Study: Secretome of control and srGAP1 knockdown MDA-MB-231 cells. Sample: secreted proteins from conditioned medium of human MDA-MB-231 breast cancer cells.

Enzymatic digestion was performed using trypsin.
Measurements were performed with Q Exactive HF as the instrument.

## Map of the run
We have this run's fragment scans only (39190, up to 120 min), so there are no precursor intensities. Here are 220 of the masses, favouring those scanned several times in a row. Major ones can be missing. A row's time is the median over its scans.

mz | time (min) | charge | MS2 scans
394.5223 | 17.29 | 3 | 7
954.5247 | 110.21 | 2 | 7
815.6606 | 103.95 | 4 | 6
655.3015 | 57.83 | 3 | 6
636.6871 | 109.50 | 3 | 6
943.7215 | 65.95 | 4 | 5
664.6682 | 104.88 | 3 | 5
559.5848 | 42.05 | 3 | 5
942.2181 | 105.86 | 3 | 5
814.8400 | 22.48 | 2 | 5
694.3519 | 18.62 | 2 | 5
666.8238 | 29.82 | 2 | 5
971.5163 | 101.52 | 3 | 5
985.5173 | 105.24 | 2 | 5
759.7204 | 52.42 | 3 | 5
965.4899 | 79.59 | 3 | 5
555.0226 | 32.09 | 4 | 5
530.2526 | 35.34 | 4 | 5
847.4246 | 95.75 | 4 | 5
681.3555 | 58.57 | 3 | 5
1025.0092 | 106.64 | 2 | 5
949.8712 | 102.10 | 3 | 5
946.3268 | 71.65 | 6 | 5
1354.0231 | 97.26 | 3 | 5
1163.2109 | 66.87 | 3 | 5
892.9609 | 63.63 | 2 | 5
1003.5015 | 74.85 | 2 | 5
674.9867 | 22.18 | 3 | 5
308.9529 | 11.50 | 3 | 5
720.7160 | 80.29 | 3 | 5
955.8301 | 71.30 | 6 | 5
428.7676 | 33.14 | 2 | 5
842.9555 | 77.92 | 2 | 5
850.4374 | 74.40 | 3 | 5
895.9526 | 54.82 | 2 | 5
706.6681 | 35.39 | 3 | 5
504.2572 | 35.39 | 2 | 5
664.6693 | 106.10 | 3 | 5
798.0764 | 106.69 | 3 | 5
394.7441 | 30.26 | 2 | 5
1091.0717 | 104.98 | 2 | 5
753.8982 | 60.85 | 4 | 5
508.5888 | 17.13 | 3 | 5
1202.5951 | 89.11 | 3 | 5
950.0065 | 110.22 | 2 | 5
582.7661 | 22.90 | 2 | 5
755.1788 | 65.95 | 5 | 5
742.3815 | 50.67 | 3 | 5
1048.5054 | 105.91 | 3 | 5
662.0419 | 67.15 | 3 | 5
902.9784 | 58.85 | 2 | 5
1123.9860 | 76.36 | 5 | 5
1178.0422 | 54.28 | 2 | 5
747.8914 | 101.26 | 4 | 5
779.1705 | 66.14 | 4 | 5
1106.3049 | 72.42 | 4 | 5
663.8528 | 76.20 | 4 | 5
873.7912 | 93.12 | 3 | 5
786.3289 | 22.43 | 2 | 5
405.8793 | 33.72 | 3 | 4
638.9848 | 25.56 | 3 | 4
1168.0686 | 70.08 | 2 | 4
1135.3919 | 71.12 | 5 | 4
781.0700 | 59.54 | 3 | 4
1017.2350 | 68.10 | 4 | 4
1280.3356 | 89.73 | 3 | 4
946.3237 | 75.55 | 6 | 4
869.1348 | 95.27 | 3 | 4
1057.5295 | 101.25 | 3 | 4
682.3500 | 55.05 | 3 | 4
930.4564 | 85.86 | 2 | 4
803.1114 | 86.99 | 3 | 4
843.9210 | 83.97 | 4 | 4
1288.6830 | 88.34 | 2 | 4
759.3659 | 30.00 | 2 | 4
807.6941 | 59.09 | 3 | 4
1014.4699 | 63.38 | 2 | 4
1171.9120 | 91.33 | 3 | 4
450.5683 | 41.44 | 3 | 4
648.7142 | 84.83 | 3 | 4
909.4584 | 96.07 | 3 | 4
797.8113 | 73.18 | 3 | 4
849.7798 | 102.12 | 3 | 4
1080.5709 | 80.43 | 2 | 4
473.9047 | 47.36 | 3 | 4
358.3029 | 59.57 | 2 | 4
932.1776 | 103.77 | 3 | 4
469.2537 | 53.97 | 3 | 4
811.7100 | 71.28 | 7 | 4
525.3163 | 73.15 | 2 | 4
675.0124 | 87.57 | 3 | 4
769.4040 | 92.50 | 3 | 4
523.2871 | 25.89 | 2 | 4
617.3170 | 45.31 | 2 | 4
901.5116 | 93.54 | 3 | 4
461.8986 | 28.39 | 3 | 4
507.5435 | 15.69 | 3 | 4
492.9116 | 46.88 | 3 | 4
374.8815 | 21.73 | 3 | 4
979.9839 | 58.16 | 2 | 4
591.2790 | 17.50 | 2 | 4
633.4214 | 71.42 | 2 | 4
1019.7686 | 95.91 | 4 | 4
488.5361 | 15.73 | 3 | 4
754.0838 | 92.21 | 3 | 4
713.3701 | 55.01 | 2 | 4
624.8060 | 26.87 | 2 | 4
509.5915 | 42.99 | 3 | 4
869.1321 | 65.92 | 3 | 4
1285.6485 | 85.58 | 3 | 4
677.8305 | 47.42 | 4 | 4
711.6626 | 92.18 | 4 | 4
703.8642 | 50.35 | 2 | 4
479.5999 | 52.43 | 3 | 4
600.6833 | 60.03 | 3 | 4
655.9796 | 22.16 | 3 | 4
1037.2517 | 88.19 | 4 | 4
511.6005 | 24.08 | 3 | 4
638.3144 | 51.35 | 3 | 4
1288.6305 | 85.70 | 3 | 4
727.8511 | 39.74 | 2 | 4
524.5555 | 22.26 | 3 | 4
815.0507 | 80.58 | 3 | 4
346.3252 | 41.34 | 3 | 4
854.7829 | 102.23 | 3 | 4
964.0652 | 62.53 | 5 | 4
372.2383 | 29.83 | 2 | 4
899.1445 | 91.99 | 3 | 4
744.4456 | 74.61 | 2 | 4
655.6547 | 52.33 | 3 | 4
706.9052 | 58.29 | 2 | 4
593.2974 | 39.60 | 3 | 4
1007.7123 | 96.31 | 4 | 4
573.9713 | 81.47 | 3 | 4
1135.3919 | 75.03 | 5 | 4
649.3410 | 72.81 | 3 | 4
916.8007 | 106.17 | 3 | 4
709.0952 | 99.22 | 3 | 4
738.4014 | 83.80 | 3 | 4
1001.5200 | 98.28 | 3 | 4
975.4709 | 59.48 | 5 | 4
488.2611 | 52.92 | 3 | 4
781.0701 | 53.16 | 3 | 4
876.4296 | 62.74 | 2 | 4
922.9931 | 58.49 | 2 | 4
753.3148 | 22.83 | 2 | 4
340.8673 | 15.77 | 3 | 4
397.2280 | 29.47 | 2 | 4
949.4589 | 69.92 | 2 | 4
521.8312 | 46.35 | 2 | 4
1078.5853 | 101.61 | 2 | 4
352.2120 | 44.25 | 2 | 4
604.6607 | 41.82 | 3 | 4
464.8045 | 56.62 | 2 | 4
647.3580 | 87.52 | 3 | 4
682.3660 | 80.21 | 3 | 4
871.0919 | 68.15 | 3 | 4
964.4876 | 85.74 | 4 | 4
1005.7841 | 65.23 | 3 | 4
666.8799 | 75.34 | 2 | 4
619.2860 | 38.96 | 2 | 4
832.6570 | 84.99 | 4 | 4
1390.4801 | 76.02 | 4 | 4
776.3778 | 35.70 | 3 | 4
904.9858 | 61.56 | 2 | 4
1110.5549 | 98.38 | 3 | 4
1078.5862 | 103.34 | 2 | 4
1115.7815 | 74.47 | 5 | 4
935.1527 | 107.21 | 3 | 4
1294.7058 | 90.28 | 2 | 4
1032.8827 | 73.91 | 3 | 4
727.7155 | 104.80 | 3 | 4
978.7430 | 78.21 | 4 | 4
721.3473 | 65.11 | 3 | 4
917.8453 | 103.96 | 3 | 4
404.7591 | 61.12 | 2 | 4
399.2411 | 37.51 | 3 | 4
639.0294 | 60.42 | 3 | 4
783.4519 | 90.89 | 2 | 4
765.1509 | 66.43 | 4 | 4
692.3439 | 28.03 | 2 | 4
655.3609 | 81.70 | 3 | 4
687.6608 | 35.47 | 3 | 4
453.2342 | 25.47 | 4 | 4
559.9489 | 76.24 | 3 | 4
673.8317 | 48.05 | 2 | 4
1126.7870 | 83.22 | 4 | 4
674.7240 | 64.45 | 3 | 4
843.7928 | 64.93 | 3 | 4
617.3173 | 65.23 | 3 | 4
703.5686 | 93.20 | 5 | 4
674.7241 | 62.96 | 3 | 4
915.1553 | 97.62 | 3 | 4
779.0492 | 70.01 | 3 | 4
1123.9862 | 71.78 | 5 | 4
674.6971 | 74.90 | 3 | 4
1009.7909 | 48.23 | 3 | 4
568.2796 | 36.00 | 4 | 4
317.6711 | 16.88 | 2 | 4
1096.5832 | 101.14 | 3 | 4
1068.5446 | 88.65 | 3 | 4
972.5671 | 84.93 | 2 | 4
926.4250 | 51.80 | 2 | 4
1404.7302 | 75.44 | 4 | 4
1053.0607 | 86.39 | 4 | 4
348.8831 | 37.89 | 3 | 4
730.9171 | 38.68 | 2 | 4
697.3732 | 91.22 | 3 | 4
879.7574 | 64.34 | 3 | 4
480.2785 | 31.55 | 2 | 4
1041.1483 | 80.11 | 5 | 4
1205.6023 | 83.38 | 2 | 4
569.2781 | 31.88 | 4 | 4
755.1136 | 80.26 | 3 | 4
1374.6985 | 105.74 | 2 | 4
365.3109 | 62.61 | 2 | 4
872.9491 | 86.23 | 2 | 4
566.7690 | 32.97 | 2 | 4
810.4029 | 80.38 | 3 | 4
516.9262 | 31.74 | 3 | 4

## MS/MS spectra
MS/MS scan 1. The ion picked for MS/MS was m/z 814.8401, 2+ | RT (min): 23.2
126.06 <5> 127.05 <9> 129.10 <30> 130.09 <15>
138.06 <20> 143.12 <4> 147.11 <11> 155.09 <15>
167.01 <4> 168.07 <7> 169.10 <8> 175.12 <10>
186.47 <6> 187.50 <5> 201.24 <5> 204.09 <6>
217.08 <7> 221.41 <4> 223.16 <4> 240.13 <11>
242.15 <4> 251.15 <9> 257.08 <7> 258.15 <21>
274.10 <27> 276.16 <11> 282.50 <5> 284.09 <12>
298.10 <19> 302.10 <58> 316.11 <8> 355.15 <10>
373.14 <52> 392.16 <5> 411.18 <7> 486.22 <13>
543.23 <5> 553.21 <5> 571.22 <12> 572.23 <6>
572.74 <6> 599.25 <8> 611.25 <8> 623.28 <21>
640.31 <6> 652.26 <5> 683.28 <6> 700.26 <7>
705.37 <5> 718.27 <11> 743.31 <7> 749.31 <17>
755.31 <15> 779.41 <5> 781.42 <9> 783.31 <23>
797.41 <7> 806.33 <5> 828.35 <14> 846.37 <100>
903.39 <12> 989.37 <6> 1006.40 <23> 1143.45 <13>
Assignments: {"y1-H2O+": 129.10, "y1-NH3+": 130.09, "y1+": 147.11, "internal SE": 217.08, "internal IH-CO": 223.16, "internal IH": 251.15, "y2-H2O+": 258.15, "a3+": 274.10, "y2+": 276.16, "b3-H2O+": 284.09, "internal HC[Carbamidomethyl]": 298.10, "b3+": 302.10, "internal DEA": 316.11, "internal C[Carbamidomethyl]PP": 355.15, "b4+": 373.14, "b7++": 392.16, "internal IHC[Carbamidomethyl]": 411.18, "b5+": 486.22, "internal PPC[Carbamidomethyl]SE": 571.22, "y9++": 572.23, "y9++ isotope": 572.74, "b6+": 623.28, "y5+": 652.26, "internal PPC[Carbamidomethyl]SEE": 700.26, "y6+": 749.31, "a7+": 755.31, "b7+": 783.31, "precursor-NH3++": 806.33, "y7-H2O+": 828.35, "y7+": 846.37, "y8-NH3+": 989.37, "y8+": 1006.40, "y9+": 1143.45}
Candidates, best first:
#1 GDEAIHC[Carbamidomethyl]PPC[Carbamidomethyl]SEEK - 0.99

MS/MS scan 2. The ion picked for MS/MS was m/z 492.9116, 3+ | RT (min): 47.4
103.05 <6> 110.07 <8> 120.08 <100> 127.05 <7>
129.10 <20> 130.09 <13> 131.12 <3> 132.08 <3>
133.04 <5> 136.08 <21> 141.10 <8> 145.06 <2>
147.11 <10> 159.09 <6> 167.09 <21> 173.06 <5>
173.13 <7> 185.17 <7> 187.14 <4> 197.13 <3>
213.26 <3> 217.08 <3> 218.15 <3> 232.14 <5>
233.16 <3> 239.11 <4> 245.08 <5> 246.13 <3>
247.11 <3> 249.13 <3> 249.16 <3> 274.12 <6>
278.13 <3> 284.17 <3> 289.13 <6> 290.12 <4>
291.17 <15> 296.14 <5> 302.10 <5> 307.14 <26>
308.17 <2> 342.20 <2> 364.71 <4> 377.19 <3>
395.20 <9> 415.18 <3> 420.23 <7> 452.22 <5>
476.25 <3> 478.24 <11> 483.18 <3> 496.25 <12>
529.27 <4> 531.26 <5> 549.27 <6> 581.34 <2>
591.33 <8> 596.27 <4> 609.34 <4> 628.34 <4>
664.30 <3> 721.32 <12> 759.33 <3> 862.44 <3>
Assignments: {"imm H": 110.07, "imm F": 120.08, "y1-H2O+": 129.10, "y1-NH3+": 130.09, "imm C(cam)": 133.04, "b1+": 145.06, "y1+": 147.11, "internal GD": 173.06, "internal DE-CO": 217.08, "internal HT": 239.11, "internal DE": 245.08, "internal LC[Carbamidomethyl]-CO": 246.13, "internal LC[Carbamidomethyl]": 274.12, "y2-H2O+": 289.13, "y2-NH3+": 290.12, "internal GDE": 302.10, "y2+": 307.14, "b3-H2O+": 377.19, "b3+": 395.20, "internal GDEL": 415.18, "y3+": 420.23, "b4-H2O+": 478.24, "b4+": 496.25, "y4-H2O+": 531.26, "y4+": 549.27, "a5+": 581.34, "b5-H2O+": 591.33, "b5+": 609.34, "y5+": 664.30, "y6+": 721.32}
Candidates, best first:
#1 [Carbamidomethyl]-SLHTLFGDELC[Carbamidomethyl]K - 0.80
#2 SLH[Carbamidomethyl]TLFGDELC[Carbamidomethyl]K - 0.10
The site of the modification is ambiguous.

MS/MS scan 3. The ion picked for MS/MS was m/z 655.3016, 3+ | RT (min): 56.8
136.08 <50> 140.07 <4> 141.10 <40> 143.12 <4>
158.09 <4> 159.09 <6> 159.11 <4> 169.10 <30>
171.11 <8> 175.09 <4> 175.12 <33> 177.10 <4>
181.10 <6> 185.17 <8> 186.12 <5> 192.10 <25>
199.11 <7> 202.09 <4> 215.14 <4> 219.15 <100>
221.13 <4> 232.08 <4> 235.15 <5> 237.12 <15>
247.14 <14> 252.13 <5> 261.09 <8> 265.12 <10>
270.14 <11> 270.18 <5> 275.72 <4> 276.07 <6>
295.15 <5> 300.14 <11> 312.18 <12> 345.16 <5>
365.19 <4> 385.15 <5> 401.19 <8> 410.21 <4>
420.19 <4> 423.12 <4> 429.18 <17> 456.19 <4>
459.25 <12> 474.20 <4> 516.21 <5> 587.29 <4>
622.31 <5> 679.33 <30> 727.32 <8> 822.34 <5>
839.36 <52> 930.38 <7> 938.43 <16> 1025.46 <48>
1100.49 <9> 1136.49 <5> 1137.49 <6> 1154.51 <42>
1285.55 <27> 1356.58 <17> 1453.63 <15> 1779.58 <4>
Assignments: {"imm Y": 136.08, "internal PA-CO": 141.10, "y1-NH3+": 158.09, "internal PA": 169.10, "internal TP-CO": 171.11, "y1+": 175.12, "internal TP-H2O": 181.10, "internal TP": 199.11, "a2+": 219.15, "internal YT-CO": 237.12, "b2+": 247.14, "internal TPA-H2O": 252.13, "internal ME": 261.09, "internal YT": 265.12, "internal TPA": 270.14, "y2-NH3+": 295.15, "internal PAM": 300.14, "y2+": 312.18, "internal TPAM": 401.19, "b3+": 410.21, "y6++": 420.19, "internal PAME": 429.18, "y3+": 459.25, "internal PAMES": 516.21, "y4+": 622.31, "y12++": 727.32, "y6-NH3+": 822.34, "y6+": 839.36, "y7+": 938.43, "y8+": 1025.46, "y9-H2O+": 1136.49, "y9-NH3+": 1137.49, "y9+": 1154.51, "y11+": 1356.58, "y12+": 1453.63}
Candidates, best first:
#1 FVYTPAMESVC[Carbamidomethyl]GYFHR - 0.99

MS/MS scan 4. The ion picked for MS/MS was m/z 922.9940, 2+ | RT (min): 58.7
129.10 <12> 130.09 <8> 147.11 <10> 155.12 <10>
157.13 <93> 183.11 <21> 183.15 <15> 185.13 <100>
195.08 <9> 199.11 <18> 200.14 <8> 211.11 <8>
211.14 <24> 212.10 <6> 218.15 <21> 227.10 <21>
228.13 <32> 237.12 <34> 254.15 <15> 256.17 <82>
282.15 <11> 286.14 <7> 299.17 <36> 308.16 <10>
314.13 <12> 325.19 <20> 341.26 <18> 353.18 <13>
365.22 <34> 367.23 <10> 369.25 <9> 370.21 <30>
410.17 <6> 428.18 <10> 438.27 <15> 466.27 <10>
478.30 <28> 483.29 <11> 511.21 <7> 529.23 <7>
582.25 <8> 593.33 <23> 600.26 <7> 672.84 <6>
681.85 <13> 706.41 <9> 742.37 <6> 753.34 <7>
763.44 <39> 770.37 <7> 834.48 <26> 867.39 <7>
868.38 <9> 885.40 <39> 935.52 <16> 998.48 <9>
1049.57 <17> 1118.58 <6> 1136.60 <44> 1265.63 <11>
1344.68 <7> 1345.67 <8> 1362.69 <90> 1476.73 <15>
Assignments: {"y1-H2O+": 129.10, "y1-NH3+": 130.09, "y1+": 147.11, "a2+": 157.13, "b2+": 185.13, "internal PE-CO": 199.11, "y2-H2O+": 200.14, "internal NP": 212.10, "y2+": 218.15, "internal PE": 227.10, "internal LN": 228.13, "b3+": 256.17, "internal GLD": 286.14, "internal ALN": 299.17, "internal PES": 314.13, "internal LNP": 325.19, "a4+": 341.26, "y3+": 365.22, "b4+": 369.25, "internal AALN": 370.21, "internal NPES": 428.18, "b5-NH3+": 466.27, "y4+": 478.30, "b5+": 483.29, "internal PESNT": 529.23, "y5+": 593.33, "internal PESNTA": 600.26, "y13-H2O++": 672.84, "y13++": 681.85, "y6+": 706.41, "y7+": 763.44, "y8+": 834.48, "y9+": 935.52, "y10+": 1049.57, "y11-H2O+": 1118.58, "y11+": 1136.60, "y12+": 1265.63, "y13-H2O+": 1344.68, "y13-NH3+": 1345.67, "y13+": 1362.69, "y14+": 1476.73}
Candidates, best first:
#1 LAALNPESNTAGLDIFAK - 0.99

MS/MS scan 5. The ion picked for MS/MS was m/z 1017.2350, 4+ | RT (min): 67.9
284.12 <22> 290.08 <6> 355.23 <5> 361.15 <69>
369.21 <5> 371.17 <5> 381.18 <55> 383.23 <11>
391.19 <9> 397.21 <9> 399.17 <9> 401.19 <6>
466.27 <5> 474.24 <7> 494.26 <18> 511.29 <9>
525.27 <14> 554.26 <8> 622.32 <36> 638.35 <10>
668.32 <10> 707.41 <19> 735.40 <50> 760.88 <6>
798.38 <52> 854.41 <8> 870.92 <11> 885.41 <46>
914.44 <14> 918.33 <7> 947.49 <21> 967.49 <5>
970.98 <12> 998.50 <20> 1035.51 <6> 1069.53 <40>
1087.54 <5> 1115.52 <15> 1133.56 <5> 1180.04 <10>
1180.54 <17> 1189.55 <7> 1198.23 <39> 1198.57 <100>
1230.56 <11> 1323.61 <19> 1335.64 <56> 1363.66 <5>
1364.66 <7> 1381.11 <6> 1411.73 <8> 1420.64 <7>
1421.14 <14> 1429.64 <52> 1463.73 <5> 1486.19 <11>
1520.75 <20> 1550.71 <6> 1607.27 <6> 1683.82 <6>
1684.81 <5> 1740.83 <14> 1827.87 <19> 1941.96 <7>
Assignments: {"internal PAD": 284.12, "internal EC[Carbamidomethyl]": 290.08, "internal LQL": 355.23, "b3+": 361.15, "internal ALSP": 369.21, "internal PPAD": 381.18, "y3+": 391.19, "internal PADL": 397.21, "internal PDW": 399.17, "b4+": 474.24, "internal PPADL": 494.26, "internal PADLQ": 525.27, "y4+": 554.26, "internal PPADLQ": 622.32, "internal PADLQL": 638.35, "y11++": 668.32, "y13++": 760.88, "y6+": 798.38, "b8+": 854.41, "y15++": 870.92, "y7+": 885.41, "y16++": 914.44, "b9+": 967.49, "y17++": 970.98, "y8+": 998.50, "y18++": 1035.51, "y9+": 1069.53, "y19++": 1115.52, "y20++": 1180.04, "y20++ isotope": 1180.54, "y31+++": 1198.23, "y10+": 1198.57, "y21++": 1230.56, "y22++": 1323.61, "y11+": 1335.64, "y23++": 1381.11, "y24-H2O++": 1420.64, "y24-NH3++": 1421.14, "y24++": 1429.64, "y12+": 1463.73, "y25++": 1486.19, "y13+": 1520.75, "y14+": 1683.82, "y15+": 1740.83, "y16+": 1827.87}
Candidates, best first:
#1 TVC[Carbamidomethyl]LPPADLQLPDWTEC[Carbamidomethyl]ELSGYGKHEALSPFYSER - 0.99

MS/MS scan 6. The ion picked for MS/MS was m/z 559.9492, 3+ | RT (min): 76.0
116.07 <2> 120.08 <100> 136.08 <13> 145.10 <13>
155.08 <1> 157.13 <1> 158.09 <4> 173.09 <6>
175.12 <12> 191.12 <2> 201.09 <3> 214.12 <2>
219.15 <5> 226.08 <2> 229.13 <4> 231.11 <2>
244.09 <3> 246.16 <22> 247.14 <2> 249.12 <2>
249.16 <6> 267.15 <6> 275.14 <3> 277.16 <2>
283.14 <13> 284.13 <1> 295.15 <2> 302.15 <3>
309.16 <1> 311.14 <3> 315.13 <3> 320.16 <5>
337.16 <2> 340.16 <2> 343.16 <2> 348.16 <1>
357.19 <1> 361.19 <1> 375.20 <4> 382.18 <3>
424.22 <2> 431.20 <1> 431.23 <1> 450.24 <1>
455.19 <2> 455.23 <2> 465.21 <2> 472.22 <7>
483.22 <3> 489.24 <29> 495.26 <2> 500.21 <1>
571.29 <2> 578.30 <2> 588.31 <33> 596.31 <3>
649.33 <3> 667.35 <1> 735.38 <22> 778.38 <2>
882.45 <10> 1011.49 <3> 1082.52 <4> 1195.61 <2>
Assignments: {"imm F": 120.08, "imm Y": 136.08, "a2+": 145.10, "b2-H2O+": 155.08, "y1-NH3+": 158.09, "b2+": 173.09, "y1+": 175.12, "internal AE": 201.09, "internal VN": 214.12, "internal FV-CO": 219.15, "internal NE-H2O": 226.08, "y2-NH3+": 229.13, "internal NE": 244.09, "y2+": 246.16, "internal FV": 247.14, "internal YL-CO": 249.16, "internal FF-CO": 267.15, "internal YL": 277.16, "internal FY-CO": 283.14, "internal FF": 295.15, "b3-H2O+": 302.15, "internal FY": 311.14, "internal NEA": 315.13, "b3+": 320.16, "internal VNE": 343.16, "internal AEF": 348.16, "y3-H2O+": 357.19, "internal FVN": 361.19, "y3+": 375.20, "internal AFY": 382.18, "internal FYL": 424.22, "a4+": 455.23, "b4-H2O+": 465.21, "y4-NH3+": 472.22, "b4+": 483.22, "y4+": 489.24, "internal AFYL": 495.26, "y5-NH3+": 571.29, "b5-H2O+": 578.30, "y5+": 588.31, "b5+": 596.31, "b6-H2O+": 649.33, "b6+": 667.35, "y6+": 735.38, "b7-H2O+": 778.38, "y7+": 882.45, "y8+": 1011.49, "y9+": 1082.52, "y10+": 1195.61}
Candidates, best first:
#1 TAFYLAEFFVNEAR - 0.99

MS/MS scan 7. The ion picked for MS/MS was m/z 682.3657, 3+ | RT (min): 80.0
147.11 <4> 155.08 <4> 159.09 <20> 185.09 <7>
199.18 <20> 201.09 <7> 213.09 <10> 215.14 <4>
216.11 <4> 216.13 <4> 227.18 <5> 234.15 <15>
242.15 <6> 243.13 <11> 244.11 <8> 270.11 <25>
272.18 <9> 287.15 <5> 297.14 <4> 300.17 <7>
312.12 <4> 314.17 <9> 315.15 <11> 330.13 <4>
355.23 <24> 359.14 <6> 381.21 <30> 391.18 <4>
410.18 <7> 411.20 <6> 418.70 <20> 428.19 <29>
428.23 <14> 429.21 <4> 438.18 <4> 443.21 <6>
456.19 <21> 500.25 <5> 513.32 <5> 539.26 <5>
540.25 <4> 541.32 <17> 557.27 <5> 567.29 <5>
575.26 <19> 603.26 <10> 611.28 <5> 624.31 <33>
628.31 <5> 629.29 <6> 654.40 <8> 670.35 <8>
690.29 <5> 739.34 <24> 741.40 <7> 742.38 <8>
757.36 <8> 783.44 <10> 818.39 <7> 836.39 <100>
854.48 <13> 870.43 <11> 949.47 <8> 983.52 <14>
Assignments: {"y1+": 147.11, "imm W": 159.09, "internal PD-CO": 185.09, "a2+": 199.18, "internal EA": 201.09, "internal PD": 213.09, "internal LE-CO": 215.14, "internal GW-CO": 216.11, "y2-H2O+": 216.13, "b2+": 227.18, "y2+": 234.15, "internal IQ": 242.15, "internal LE": 243.13, "internal GW": 244.11, "internal PDG": 270.11, "internal WL-CO": 272.18, "internal QW-CO": 287.15, "internal WL": 300.17, "internal EAE-H2O": 312.12, "internal LEA": 314.17, "internal QW": 315.15, "internal EAE": 330.13, "b3+": 355.23, "internal DGW": 359.14, "y3+": 381.21, "internal GWF": 391.18, "y7-NH3++": 410.18, "internal WLE-H2O": 411.20, "y7++": 418.70, "internal IQW": 428.23, "internal WLE": 429.21, "internal LEAE": 443.21, "internal PDGW": 456.19, "internal WLEA": 500.25, "a4+": 513.32, "b4+": 541.32, "internal QWLE": 557.27, "y4+": 567.29, "internal PDGWF": 603.26, "y5+": 624.31, "b5+": 654.40, "internal PDGWFS": 690.29, "y6+": 739.34, "b6+": 783.44, "y7-H2O+": 818.39, "y7+": 836.39, "b7+": 854.48, "y8+": 949.47, "b8+": 983.52}
Candidates, best first:
#1 IIQWLEAEIIPDGWFSK - 0.99

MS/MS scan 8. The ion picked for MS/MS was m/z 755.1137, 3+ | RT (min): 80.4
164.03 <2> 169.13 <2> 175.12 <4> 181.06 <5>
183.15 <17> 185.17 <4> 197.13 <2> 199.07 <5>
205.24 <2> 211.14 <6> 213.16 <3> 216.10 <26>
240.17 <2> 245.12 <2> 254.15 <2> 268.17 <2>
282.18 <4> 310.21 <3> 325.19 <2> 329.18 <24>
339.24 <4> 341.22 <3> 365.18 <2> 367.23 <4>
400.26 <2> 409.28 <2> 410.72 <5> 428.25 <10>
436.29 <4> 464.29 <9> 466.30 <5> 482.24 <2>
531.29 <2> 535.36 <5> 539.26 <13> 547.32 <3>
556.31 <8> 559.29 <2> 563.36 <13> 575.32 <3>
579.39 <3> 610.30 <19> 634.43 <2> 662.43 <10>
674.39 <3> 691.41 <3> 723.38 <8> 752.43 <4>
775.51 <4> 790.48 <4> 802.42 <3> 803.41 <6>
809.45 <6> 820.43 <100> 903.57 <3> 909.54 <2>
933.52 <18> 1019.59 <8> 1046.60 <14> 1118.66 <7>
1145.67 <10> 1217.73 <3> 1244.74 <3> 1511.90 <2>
Assignments: {"internal PV-CO": 169.13, "y1+": 175.12, "internal PL-CO": 183.15, "internal LV-CO": 185.17, "internal PV": 197.13, "b2-NH3+": 199.07, "internal PL": 211.14, "internal LV": 213.16, "b2+": 216.10, "y2-NH3+": 245.12, "internal PVG": 254.15, "internal GPL": 268.17, "internal PLA": 282.18, "internal PLV": 310.21, "internal VQP": 325.19, "b3+": 329.18, "internal QLV": 341.22, "internal VGPL": 367.23, "a4+": 400.26, "internal PLVV": 409.28, "y8++": 410.72, "b4+": 428.25, "internal PVGPL": 464.29, "y4+": 482.24, "y5+": 539.26, "b5+": 556.31, "internal PLAGGY": 559.29, "internal PVGPLV": 563.36, "y6+": 610.30, "y7+": 723.38, "b7+": 752.43, "y8-H2O+": 802.42, "y8-NH3+": 803.41, "b8+": 809.45, "y8+": 820.43, "y18-H2O++": 909.54, "y9+": 933.52, "b10+": 1019.59, "y10+": 1046.60, "b11+": 1118.66, "y11+": 1145.67, "b12+": 1217.73, "y12+": 1244.74, "y15+": 1511.90}
Candidates, best first:
#1 SQLVQPVGPLVVLLPLAGGYSR - 0.99

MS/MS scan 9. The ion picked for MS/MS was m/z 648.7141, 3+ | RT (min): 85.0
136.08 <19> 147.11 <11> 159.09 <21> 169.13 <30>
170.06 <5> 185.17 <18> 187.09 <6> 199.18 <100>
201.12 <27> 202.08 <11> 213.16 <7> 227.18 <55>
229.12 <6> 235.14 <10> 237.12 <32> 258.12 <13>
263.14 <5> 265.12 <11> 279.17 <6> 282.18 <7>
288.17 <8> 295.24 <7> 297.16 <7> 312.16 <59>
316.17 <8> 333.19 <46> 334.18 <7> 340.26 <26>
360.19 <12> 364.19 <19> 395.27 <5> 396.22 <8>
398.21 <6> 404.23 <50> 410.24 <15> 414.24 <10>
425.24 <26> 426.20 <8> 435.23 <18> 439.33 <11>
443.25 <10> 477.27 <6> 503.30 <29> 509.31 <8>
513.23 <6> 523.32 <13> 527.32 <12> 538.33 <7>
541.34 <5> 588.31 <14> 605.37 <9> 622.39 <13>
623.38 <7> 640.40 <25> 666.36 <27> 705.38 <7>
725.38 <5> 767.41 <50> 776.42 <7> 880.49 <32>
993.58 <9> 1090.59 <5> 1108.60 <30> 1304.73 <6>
Assignments: {"imm Y": 136.08, "y1+": 147.11, "imm W": 159.09, "internal IV-CO": 185.17, "a2+": 199.18, "internal DI-CO": 201.12, "internal SN": 202.08, "internal IV": 213.16, "b2+": 227.18, "internal DI": 229.12, "internal YV-CO": 235.14, "internal TY-CO": 237.12, "internal AW": 258.12, "internal YV": 263.14, "internal TY": 265.12, "internal PVD": 312.16, "y2-NH3+": 316.17, "y2+": 333.19, "internal YVA": 334.18, "b3+": 340.26, "internal TYV": 364.19, "internal VSNP": 398.21, "y3+": 404.23, "internal IVSN": 414.24, "internal PVDI": 425.24, "internal NPVD": 426.20, "internal TYVA": 435.23, "b4+": 439.33, "internal DILT": 443.25, "internal LTYV": 477.27, "y4+": 503.30, "internal PVDIL": 538.33, "b6-H2O+": 622.39, "b6-NH3+": 623.38, "b6+": 640.40, "y5+": 666.36, "y6+": 767.41, "y7+": 880.49, "y8+": 993.58, "y9-H2O+": 1090.59, "y9+": 1108.60, "y11+": 1304.73}
Candidates, best first:
#1 LLIVSNPVDILTYVAWK - 0.90
#2 LIIVSNPVDILTYVAWK - 0.05
The sequence fits with Ile and with Leu.

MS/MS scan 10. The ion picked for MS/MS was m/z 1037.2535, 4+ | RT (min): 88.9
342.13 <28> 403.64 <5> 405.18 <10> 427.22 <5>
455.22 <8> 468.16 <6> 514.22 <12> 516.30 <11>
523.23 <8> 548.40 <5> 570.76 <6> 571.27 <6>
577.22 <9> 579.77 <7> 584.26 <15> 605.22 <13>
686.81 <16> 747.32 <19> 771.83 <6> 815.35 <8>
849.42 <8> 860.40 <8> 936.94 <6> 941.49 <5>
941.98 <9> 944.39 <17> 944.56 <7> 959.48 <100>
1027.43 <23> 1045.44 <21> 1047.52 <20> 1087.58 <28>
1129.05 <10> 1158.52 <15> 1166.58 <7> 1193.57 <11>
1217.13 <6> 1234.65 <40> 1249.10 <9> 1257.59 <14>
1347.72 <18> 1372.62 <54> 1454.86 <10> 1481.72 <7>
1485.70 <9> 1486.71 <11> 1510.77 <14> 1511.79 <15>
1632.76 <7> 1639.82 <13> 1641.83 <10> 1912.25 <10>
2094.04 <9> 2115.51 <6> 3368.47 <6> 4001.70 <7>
Assignments: {"internal PDE": 342.13, "internal FQE": 405.18, "internal PDEI": 455.22, "b3+": 468.16, "b8-H2O++": 514.22, "y4+": 516.30, "b8++": 523.23, "b9-H2O++": 570.76, "b9-H2O++ isotope": 571.27, "a4+": 577.22, "b9++": 579.77, "internal PDEIE": 584.26, "b4+": 605.22, "b11++": 686.81, "internal PDEIEY": 747.32, "b6+": 815.35, "b15-NH3++": 936.94, "y15++": 941.49, "y15++ isotope": 941.98, "b7+": 944.39, "y8+": 959.48, "b8-H2O+": 1027.43, "b8+": 1045.44, "y17++": 1047.52, "y9+": 1087.58, "y18++": 1129.05, "b9+": 1158.52, "y19++": 1193.57, "y10+": 1234.65, "y20-NH3++": 1249.10, "b10+": 1257.59, "y11+": 1347.72, "b11+": 1372.62, "b12+": 1485.70, "b12+ isotope": 1486.71, "y12+": 1510.77, "y12+ isotope": 1511.79, "b13+": 1632.76, "y13+": 1639.82, "y17+": 2094.04}
Candidates, best first:
#1 [Carbamidomethyl]-SYC[Carbamidomethyl]HPIETLVDIFQEYPDEIEYIFKPSC[Carbamidomethyl]VPLMR - 0.35
#2 SYC[Carbamidomethyl]H[Carbamidomethyl]PIETLVDIFQEYPDEIEYIFKPSC[Carbamidomethyl]VPLMR - 0.25
The site of the modification is ambiguous.

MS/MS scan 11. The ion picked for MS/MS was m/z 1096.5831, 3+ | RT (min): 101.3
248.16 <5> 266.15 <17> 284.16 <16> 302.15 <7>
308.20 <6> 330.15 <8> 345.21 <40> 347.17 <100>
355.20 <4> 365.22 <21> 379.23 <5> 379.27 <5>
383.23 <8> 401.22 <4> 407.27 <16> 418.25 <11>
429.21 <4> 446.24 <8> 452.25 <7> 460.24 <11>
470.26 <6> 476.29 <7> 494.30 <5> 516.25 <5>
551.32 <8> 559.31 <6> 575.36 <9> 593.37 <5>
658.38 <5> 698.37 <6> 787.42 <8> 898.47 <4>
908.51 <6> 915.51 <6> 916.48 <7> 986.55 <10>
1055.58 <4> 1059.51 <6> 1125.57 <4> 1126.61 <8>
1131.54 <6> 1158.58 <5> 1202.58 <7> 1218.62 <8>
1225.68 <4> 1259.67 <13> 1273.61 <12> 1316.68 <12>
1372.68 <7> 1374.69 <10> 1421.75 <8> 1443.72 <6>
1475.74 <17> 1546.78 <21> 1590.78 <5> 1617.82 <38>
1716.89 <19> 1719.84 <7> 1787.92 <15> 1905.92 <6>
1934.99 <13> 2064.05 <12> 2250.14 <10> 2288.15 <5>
Assignments: {"y2+": 248.16, "internal PVS-H2O": 266.15, "internal PVS": 284.16, "internal PLP": 308.20, "b3-NH3+": 330.15, "y3+": 345.21, "b3+": 347.17, "internal PVSV": 383.23, "internal VPLP": 407.27, "a4+": 418.25, "b4-NH3+": 429.21, "b4+": 446.24, "y4+": 460.24, "internal PVSVS": 470.26, "internal PLPVS": 494.30, "y5+": 559.31, "internal PLPVSV": 593.37, "y6+": 658.38, "y7+": 787.42, "y8+": 915.51, "y9+": 986.55, "y21++": 1125.57, "y23++": 1218.62, "y11+": 1259.67, "y25++": 1316.68, "y12+": 1374.69, "y27++": 1421.75, "y13+": 1475.74, "y14+": 1546.78, "y15+": 1617.82, "y16+": 1716.89, "y17+": 1787.92, "y18+": 1934.99, "y19+": 2064.05, "y21+": 2250.14}
Candidates, best first:
#1 AQFVPLPVSVSVEFAVAATDC[Carbamidomethyl]IAKEVVDPTK - 0.99

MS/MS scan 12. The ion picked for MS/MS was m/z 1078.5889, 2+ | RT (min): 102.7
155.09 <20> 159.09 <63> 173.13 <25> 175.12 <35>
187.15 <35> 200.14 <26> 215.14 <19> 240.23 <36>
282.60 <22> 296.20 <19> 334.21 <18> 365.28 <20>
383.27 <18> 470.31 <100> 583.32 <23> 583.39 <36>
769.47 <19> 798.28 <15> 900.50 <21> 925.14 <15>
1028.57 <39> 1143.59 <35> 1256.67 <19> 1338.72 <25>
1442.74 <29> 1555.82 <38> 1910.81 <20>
Assignments: {"imm W": 159.09, "y1+": 175.12, "a2+": 187.15, "b2+": 215.14, "internal PVV": 296.20, "y4+": 470.31, "b5-H2O+": 583.32, "y5+": 583.39, "y6+": 769.47, "y7+": 900.50, "y8+": 1028.57, "y9+": 1143.59, "y12+": 1442.74, "y13+": 1555.82}
Candidates, best first:
#1 TLWTVLDAIDQMWLPVVR - 0.99

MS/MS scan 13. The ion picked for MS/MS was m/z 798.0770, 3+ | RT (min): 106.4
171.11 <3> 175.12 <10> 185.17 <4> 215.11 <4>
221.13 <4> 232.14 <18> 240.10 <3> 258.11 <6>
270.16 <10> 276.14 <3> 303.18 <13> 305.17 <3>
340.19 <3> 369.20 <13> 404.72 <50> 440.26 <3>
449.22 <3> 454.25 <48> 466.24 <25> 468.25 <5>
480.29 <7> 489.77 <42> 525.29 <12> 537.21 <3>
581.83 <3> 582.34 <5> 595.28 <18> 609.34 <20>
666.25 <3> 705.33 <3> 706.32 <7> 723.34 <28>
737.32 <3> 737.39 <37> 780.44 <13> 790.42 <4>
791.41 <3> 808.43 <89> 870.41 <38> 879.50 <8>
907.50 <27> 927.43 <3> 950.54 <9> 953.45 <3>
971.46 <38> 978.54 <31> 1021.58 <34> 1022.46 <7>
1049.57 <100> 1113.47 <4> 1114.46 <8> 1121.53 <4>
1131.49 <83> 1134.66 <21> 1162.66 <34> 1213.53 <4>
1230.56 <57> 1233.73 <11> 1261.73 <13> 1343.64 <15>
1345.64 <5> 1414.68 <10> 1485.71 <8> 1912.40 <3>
Assignments: {"internal AV": 171.11, "y1+": 175.12, "y2-NH3+": 215.11, "y2+": 232.14, "internal EQ-H2O": 240.10, "internal EQ": 258.11, "b2+": 270.16, "internal FQ": 276.14, "y3+": 303.18, "b5++": 305.17, "internal PLE": 340.19, "b6++": 369.20, "b7++": 404.72, "y4-NH3+": 449.22, "b8++": 454.25, "y4+": 466.24, "internal PLEQ": 468.25, "b4+": 480.29, "b9++": 489.77, "b10++": 525.29, "internal C[Carbamidomethyl]TFQ": 537.21, "b11++": 581.83, "y5+": 595.28, "b5+": 609.34, "y6-H2O+": 705.33, "y6-NH3+": 706.32, "y6+": 723.34, "b6+": 737.39, "a7+": 780.44, "b7-H2O+": 790.42, "b7-NH3+": 791.41, "b7+": 808.43, "y7+": 870.41, "a8+": 879.50, "b8+": 907.50, "a9+": 950.54, "y8-H2O+": 953.45, "y8+": 971.46, "b9+": 978.54, "a10+": 1021.58, "b10+": 1049.57, "y9-H2O+": 1113.47, "y9-NH3+": 1114.46, "y9+": 1131.49, "a11+": 1134.66, "b11+": 1162.66, "y10-NH3+": 1213.53, "y10+": 1230.56, "a12+": 1233.73, "b12+": 1261.73, "y11+": 1343.64, "y12+": 1414.68, "y13+": 1485.71}
Candidates, best first:
#1 [Acetyl]-ARPLEQAVAAIVC[Carbamidomethyl]TFQEYAGR - 0.99

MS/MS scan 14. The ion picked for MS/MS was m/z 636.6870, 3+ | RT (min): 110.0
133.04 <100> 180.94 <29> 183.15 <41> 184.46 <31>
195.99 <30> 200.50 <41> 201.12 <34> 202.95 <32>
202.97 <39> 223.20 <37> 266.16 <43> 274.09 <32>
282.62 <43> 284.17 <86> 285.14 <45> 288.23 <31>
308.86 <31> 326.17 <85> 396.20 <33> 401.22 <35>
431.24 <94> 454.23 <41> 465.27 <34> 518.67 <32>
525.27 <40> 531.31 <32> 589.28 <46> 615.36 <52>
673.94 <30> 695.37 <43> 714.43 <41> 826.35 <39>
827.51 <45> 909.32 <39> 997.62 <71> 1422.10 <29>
Assignments: {"imm C(cam)": 133.04, "y2-H2O+": 266.16, "b2+": 274.09, "y2+": 284.17, "internal PLD": 326.17, "y3+": 431.24, "internal PLDQ": 454.23, "internal PLDQA": 525.27, "y5+": 615.36, "y6+": 714.43, "y7+": 827.51, "y9+": 997.62}
Candidates, best first:
#1 [Acetyl]-AC[Carbamidomethyl]PLDQAIGLLVAIFHK - 0.90

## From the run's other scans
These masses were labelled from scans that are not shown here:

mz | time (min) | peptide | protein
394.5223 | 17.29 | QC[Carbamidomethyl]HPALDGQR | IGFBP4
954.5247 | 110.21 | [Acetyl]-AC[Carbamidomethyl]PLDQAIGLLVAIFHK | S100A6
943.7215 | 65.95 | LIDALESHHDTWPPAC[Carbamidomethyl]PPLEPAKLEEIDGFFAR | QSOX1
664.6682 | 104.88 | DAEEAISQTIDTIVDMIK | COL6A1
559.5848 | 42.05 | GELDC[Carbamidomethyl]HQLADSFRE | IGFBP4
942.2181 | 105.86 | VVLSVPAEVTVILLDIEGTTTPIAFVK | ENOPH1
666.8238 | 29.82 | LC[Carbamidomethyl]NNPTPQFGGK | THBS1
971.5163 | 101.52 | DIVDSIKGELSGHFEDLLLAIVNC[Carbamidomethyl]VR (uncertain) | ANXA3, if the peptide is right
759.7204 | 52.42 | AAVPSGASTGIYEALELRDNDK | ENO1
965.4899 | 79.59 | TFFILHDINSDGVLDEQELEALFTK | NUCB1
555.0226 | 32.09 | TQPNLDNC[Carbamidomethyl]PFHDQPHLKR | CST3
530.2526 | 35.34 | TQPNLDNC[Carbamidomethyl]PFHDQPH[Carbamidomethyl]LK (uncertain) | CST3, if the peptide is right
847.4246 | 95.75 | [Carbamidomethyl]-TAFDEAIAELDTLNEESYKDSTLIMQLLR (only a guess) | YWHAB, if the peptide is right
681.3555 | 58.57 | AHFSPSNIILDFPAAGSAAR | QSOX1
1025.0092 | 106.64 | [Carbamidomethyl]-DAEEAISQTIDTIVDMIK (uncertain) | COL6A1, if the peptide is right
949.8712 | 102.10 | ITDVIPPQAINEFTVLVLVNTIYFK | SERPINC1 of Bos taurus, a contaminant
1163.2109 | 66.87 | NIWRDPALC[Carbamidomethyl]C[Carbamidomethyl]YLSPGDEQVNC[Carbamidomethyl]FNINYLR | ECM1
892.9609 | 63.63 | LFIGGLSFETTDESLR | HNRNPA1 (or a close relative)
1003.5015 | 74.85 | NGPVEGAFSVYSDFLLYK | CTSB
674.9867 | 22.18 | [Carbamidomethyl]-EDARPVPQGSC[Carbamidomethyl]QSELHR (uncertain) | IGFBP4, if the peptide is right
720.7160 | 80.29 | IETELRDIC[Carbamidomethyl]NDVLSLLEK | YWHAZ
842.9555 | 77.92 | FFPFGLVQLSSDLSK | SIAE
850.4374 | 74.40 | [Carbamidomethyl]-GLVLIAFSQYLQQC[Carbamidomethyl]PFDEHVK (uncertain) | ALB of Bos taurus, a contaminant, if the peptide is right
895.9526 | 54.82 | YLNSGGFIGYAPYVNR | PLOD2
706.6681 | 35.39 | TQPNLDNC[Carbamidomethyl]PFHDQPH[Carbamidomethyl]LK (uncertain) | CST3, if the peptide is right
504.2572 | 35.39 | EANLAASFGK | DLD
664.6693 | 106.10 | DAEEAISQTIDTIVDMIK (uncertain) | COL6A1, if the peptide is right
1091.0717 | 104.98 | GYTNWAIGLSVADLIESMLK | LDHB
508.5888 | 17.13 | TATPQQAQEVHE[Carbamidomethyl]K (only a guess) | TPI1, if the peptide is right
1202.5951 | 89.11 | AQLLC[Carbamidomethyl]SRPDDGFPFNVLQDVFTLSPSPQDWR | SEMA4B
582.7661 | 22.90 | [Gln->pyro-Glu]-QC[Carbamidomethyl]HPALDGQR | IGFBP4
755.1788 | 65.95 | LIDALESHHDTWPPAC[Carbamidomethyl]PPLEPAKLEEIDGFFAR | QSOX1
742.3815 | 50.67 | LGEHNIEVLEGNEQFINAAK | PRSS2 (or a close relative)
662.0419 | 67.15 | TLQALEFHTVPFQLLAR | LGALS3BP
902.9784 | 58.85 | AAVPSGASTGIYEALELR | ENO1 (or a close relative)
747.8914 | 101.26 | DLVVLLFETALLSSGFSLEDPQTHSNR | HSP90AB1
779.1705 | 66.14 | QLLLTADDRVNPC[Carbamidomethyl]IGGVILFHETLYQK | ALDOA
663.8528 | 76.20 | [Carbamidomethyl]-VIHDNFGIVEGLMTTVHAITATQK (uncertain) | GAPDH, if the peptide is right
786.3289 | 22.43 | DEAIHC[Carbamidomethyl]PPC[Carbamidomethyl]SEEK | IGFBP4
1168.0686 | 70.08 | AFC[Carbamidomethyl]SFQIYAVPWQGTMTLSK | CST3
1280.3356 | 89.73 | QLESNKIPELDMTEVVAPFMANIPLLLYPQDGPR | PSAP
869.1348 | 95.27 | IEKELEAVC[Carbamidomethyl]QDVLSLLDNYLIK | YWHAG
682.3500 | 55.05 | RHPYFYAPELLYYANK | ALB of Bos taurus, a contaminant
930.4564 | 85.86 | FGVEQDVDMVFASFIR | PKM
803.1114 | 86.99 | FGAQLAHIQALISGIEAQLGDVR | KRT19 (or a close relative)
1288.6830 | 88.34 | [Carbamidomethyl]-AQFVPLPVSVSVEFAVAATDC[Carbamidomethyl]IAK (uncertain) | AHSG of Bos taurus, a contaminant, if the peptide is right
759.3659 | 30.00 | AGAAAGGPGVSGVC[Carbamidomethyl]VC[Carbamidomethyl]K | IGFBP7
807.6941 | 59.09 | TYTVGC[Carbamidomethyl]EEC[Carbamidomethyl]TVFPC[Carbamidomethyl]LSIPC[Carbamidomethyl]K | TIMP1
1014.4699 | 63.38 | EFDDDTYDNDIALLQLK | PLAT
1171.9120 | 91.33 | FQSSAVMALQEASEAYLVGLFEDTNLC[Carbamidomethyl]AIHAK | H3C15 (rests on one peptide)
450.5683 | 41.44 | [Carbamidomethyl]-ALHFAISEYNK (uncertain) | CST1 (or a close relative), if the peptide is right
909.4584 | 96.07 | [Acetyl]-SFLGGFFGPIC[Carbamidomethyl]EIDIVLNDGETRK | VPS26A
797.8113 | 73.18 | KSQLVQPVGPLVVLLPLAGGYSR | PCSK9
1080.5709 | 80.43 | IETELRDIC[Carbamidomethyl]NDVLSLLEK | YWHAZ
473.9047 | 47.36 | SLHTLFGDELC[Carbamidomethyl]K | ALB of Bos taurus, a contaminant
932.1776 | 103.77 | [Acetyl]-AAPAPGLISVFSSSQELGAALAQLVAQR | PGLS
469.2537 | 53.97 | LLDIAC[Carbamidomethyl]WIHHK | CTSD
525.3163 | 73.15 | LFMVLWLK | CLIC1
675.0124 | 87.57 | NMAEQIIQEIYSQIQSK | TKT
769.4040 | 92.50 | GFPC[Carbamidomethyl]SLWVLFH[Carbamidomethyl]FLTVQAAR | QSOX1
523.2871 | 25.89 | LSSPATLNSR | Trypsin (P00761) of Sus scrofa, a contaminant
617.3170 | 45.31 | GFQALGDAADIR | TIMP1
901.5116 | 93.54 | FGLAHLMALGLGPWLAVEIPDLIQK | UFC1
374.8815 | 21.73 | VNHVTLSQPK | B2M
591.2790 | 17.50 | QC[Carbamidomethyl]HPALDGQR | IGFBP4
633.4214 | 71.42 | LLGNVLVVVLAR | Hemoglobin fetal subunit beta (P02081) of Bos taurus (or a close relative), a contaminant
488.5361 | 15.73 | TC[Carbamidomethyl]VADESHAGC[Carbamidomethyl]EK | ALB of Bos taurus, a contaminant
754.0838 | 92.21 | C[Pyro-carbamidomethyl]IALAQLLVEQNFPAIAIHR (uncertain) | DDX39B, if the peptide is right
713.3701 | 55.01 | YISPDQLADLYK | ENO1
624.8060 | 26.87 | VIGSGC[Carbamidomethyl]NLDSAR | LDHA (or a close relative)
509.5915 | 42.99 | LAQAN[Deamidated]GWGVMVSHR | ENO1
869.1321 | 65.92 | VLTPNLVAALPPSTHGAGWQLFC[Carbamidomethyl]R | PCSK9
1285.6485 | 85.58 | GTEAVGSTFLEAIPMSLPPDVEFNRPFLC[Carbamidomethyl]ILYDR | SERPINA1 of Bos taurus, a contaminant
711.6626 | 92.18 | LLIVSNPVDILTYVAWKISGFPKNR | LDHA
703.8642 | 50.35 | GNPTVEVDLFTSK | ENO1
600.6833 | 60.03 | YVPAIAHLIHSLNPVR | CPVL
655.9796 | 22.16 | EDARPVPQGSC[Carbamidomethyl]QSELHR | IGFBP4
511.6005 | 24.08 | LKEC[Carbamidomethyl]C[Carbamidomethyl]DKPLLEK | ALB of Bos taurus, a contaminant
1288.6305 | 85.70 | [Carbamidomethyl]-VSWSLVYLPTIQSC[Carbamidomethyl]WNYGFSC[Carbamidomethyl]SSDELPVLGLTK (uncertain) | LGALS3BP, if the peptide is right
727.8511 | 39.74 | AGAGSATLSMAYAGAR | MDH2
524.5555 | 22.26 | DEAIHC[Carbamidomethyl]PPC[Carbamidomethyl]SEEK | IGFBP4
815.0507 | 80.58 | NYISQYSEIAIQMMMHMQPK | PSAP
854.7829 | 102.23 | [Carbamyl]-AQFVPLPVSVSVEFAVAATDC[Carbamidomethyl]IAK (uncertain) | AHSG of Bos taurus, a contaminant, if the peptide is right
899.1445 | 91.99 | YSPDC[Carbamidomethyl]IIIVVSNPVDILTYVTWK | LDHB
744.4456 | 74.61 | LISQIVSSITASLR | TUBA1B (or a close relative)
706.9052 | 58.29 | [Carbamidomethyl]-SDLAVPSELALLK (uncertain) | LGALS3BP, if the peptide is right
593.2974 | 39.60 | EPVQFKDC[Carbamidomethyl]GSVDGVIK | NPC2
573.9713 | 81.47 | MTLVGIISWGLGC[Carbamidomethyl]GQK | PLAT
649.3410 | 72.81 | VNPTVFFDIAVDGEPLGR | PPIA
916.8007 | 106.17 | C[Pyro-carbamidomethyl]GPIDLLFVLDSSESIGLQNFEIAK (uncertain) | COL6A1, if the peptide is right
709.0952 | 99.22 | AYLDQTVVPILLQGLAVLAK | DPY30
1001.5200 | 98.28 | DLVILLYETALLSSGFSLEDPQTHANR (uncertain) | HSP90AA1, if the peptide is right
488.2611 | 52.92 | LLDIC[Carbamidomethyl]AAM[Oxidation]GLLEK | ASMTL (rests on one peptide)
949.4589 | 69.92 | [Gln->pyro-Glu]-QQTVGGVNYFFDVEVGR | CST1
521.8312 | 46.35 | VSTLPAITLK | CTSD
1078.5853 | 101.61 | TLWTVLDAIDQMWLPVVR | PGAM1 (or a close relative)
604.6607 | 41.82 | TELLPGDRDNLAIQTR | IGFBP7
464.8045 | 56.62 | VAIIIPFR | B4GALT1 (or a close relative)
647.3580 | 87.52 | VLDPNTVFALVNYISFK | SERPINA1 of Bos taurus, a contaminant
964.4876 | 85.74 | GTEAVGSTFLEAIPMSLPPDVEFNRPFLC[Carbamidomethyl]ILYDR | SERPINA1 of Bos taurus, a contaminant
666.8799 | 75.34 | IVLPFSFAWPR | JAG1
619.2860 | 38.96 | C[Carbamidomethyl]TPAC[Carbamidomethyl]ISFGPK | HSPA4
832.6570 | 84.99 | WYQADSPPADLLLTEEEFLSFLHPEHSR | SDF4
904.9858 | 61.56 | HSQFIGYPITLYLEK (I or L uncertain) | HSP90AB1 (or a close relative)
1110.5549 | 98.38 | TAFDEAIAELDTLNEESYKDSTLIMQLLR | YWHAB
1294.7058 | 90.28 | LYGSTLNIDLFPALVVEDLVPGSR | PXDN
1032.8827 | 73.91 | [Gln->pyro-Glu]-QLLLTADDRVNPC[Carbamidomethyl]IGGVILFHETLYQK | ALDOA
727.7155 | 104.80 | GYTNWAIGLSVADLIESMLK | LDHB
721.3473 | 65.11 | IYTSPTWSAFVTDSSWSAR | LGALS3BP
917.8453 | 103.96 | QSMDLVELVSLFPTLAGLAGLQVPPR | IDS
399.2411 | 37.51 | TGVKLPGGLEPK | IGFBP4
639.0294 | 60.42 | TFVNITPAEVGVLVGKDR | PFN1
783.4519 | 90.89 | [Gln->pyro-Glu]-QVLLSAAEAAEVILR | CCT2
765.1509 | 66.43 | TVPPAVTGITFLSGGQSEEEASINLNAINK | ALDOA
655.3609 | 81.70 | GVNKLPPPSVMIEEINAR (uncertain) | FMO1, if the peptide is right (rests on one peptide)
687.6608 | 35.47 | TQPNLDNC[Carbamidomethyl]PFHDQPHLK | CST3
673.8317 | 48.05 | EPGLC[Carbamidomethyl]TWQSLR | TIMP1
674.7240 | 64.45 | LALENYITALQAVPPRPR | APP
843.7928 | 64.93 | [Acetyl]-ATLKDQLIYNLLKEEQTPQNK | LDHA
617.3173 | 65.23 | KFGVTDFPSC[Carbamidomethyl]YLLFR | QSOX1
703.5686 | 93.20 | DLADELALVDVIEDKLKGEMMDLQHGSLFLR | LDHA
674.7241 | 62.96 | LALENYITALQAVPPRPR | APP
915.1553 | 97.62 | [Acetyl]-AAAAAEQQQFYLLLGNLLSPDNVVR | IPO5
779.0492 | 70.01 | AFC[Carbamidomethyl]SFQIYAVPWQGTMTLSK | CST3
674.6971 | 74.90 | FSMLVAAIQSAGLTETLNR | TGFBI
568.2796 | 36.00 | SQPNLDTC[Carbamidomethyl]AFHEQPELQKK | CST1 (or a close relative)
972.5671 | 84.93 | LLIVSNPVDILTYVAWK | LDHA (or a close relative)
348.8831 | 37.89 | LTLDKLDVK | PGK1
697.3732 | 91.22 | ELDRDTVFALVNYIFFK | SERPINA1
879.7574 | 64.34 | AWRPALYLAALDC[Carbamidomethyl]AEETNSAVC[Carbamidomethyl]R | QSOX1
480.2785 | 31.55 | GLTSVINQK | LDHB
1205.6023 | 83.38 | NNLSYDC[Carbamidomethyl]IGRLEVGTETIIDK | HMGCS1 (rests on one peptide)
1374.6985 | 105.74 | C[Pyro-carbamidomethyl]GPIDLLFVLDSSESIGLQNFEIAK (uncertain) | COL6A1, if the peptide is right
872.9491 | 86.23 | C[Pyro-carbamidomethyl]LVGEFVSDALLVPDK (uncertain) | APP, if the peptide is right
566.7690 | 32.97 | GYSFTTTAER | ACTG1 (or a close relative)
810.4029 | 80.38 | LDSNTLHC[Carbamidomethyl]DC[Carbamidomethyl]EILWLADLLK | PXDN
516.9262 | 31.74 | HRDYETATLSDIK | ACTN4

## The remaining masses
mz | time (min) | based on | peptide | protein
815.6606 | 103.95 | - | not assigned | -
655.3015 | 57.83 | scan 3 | FVYTPAMESVC[Carbamidomethyl]GYFHR | TIMP1
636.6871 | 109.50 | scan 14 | [Acetyl]-AC[Carbamidomethyl]PLDQAIGLLVAIFHK | S100A6
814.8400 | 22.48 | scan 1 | GDEAIHC[Carbamidomethyl]PPC[Carbamidomethyl]SEEK | IGFBP4
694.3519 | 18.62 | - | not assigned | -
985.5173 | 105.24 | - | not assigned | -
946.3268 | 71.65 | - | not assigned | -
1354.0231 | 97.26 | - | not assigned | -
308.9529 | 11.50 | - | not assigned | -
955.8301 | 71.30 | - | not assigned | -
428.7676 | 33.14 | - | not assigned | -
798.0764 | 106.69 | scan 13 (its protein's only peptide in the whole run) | [Acetyl]-ARPLEQAVAAIVC[Carbamidomethyl]TFQEYAGR | S100A3 (rests on one peptide)
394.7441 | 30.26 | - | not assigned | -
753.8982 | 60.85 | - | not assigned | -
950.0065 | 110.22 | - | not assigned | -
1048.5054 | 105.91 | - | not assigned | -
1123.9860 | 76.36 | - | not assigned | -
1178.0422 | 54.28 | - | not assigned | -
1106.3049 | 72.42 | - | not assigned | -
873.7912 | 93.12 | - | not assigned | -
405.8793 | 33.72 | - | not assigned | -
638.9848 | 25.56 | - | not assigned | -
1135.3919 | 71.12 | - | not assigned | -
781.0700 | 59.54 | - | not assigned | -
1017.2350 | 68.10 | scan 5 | TVC[Carbamidomethyl]LPPADLQLPDWTEC[Carbamidomethyl]ELSGYGKHEALSPFYSER | PLAT
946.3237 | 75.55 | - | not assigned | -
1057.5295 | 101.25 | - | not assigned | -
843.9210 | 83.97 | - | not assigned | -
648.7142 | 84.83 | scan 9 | LLIVSNPVDILTYVAWK | LDHA (or a close relative)
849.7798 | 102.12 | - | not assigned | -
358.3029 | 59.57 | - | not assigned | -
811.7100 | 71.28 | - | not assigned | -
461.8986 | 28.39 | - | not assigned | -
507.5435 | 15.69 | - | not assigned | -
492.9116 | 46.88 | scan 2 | [Carbamidomethyl]-SLHTLFGDELC[Carbamidomethyl]K (site uncertain) | ALB of Bos taurus, a contaminant
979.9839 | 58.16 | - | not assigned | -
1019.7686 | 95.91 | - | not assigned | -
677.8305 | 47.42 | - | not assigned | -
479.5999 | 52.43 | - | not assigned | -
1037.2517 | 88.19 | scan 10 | [Carbamidomethyl]-SYC[Carbamidomethyl]HPIETLVDIFQEYPDEIEYIFKPSC[Carbamidomethyl]VPLMR (only a guess) | VEGFA (or a close relative), if the peptide is right
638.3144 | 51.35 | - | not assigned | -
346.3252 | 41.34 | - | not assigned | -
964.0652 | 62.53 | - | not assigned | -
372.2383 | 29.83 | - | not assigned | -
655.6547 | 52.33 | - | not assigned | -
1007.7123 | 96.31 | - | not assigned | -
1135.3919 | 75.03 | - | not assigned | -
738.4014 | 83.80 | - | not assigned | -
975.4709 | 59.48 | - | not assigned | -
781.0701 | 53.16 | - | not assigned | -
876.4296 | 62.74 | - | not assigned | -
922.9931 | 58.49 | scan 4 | LAALNPESNTAGLDIFAK | CLIC1
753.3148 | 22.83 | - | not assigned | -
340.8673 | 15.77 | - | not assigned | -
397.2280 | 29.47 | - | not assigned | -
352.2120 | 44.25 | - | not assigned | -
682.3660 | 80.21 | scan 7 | IIQWLEAEIIPDGWFSK | FSTL1
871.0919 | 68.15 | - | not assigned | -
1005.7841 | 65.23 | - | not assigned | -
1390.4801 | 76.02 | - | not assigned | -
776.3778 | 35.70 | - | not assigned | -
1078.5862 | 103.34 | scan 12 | TLWTVLDAIDQMWLPVVR | PGAM1 (or a close relative)
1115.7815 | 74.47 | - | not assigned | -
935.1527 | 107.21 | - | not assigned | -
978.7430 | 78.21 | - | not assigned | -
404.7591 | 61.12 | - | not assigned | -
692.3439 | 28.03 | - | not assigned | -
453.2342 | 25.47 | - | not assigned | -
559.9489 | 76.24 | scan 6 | TAFYLAEFFVNEAR | GGH
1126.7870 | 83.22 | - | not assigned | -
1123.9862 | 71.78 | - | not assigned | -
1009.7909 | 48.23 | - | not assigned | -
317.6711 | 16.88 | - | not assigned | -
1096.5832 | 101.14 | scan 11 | AQFVPLPVSVSVEFAVAATDC[Carbamidomethyl]IAKEVVDPTK | AHSG of Bos taurus, a contaminant
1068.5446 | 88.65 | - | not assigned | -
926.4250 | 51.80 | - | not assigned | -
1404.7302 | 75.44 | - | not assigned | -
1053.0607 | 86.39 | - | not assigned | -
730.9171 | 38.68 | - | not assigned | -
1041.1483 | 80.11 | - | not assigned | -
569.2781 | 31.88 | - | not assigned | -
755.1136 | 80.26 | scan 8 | SQLVQPVGPLVVLLPLAGGYSR | PCSK9
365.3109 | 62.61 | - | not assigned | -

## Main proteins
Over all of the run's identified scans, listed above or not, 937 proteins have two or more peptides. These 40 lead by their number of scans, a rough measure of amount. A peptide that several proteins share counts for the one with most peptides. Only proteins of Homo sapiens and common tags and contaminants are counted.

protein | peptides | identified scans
Albumin (ALB, P02769, Bos taurus), a common contaminant | 70 | 365
Cystatin-C (CST3, P01034) | 15 | 301
Alpha-2-HS-glycoprotein (AHSG, P12763, Bos taurus), a common contaminant | 18 | 249
Alpha-enolase (ENO1, P06733) | 34 | 217
Alpha-actinin-4 (ACTN4, O43707) | 74 | 210
Sulfhydryl oxidase 1 (QSOX1, O00391) | 46 | 196
Vimentin (VIM, P08670) | 57 | 186
Collagen alpha-1(VI) chain (COL6A1, P12109) | 46 | 165
Galectin-3-binding protein (LGALS3BP, Q08380) | 28 | 155
L-lactate dehydrogenase A chain (LDHA, P00338) | 32 | 150
Insulin-like growth factor-binding protein 4 (IGFBP4, P22692) | 18 | 145
Cathepsin D (CTSD, P07339) | 29 | 135
Laminin subunit alpha-5 (LAMA5, O15230) | 80 | 133
Peroxidasin homolog (PXDN, Q92626) | 62 | 132
Filamin-B (FLNB, O75369) | 79 | 127
Heat shock protein HSP 90-beta (HSP90AB1, P08238) | 46 | 125
Prosaposin (PSAP, P07602) | 33 | 124
Thrombospondin-1 (THBS1, P07996) | 49 | 120
Filamin-A (FLNA, P21333) | 76 | 119
Serotransferrin (TF, Q29443, Bos taurus), a common contaminant | 56 | 118
Plectin (PLEC, Q15149) | 86 | 112
Endoplasmic reticulum chaperone BiP (HSPA5, P11021) | 42 | 112
14-3-3 protein zeta/delta (YWHAZ, P63104) | 25 | 112
Metalloproteinase inhibitor 1 (TIMP1, P01033) | 17 | 109
Prelamin-A/C (LMNA, P02545) | 53 | 105
Pyruvate kinase PKM (PKM, P14618) | 40 | 105
Calsyntenin-1 (CLSTN1, O94985) | 42 | 104
Triosephosphate isomerase (TPI1, P60174) | 22 | 100
Amyloid-beta precursor protein (APP, P05067) | 24 | 97
Transketolase (TKT, P29401) | 33 | 95
Agrin (AGRN, O00468) | 61 | 93
L-lactate dehydrogenase B chain (LDHB, P07195) | 24 | 92
Amyloid beta precursor like protein 2 (APLP2, Q06481) | 27 | 90
Alpha-2-macroglobulin (A2M, Q7SIH1, Bos taurus), a common contaminant | 52 | 88
Fructose-bisphosphate aldolase A (ALDOA, P04075) | 25 | 88
Moesin (MSN, P26038) | 39 | 87
Alpha-1-antiproteinase (SERPINA1, P34955, Bos taurus), a common contaminant | 19 | 84
Proprotein convertase subtilisin/kexin type 9 (PCSK9, Q8NBP7) | 25 | 81
Cystatin-SN (CST1, P01037) | 11 | 81
Actin, cytoplasmic 2 (ACTG1, P63261) (or a close relative) | 27 | 80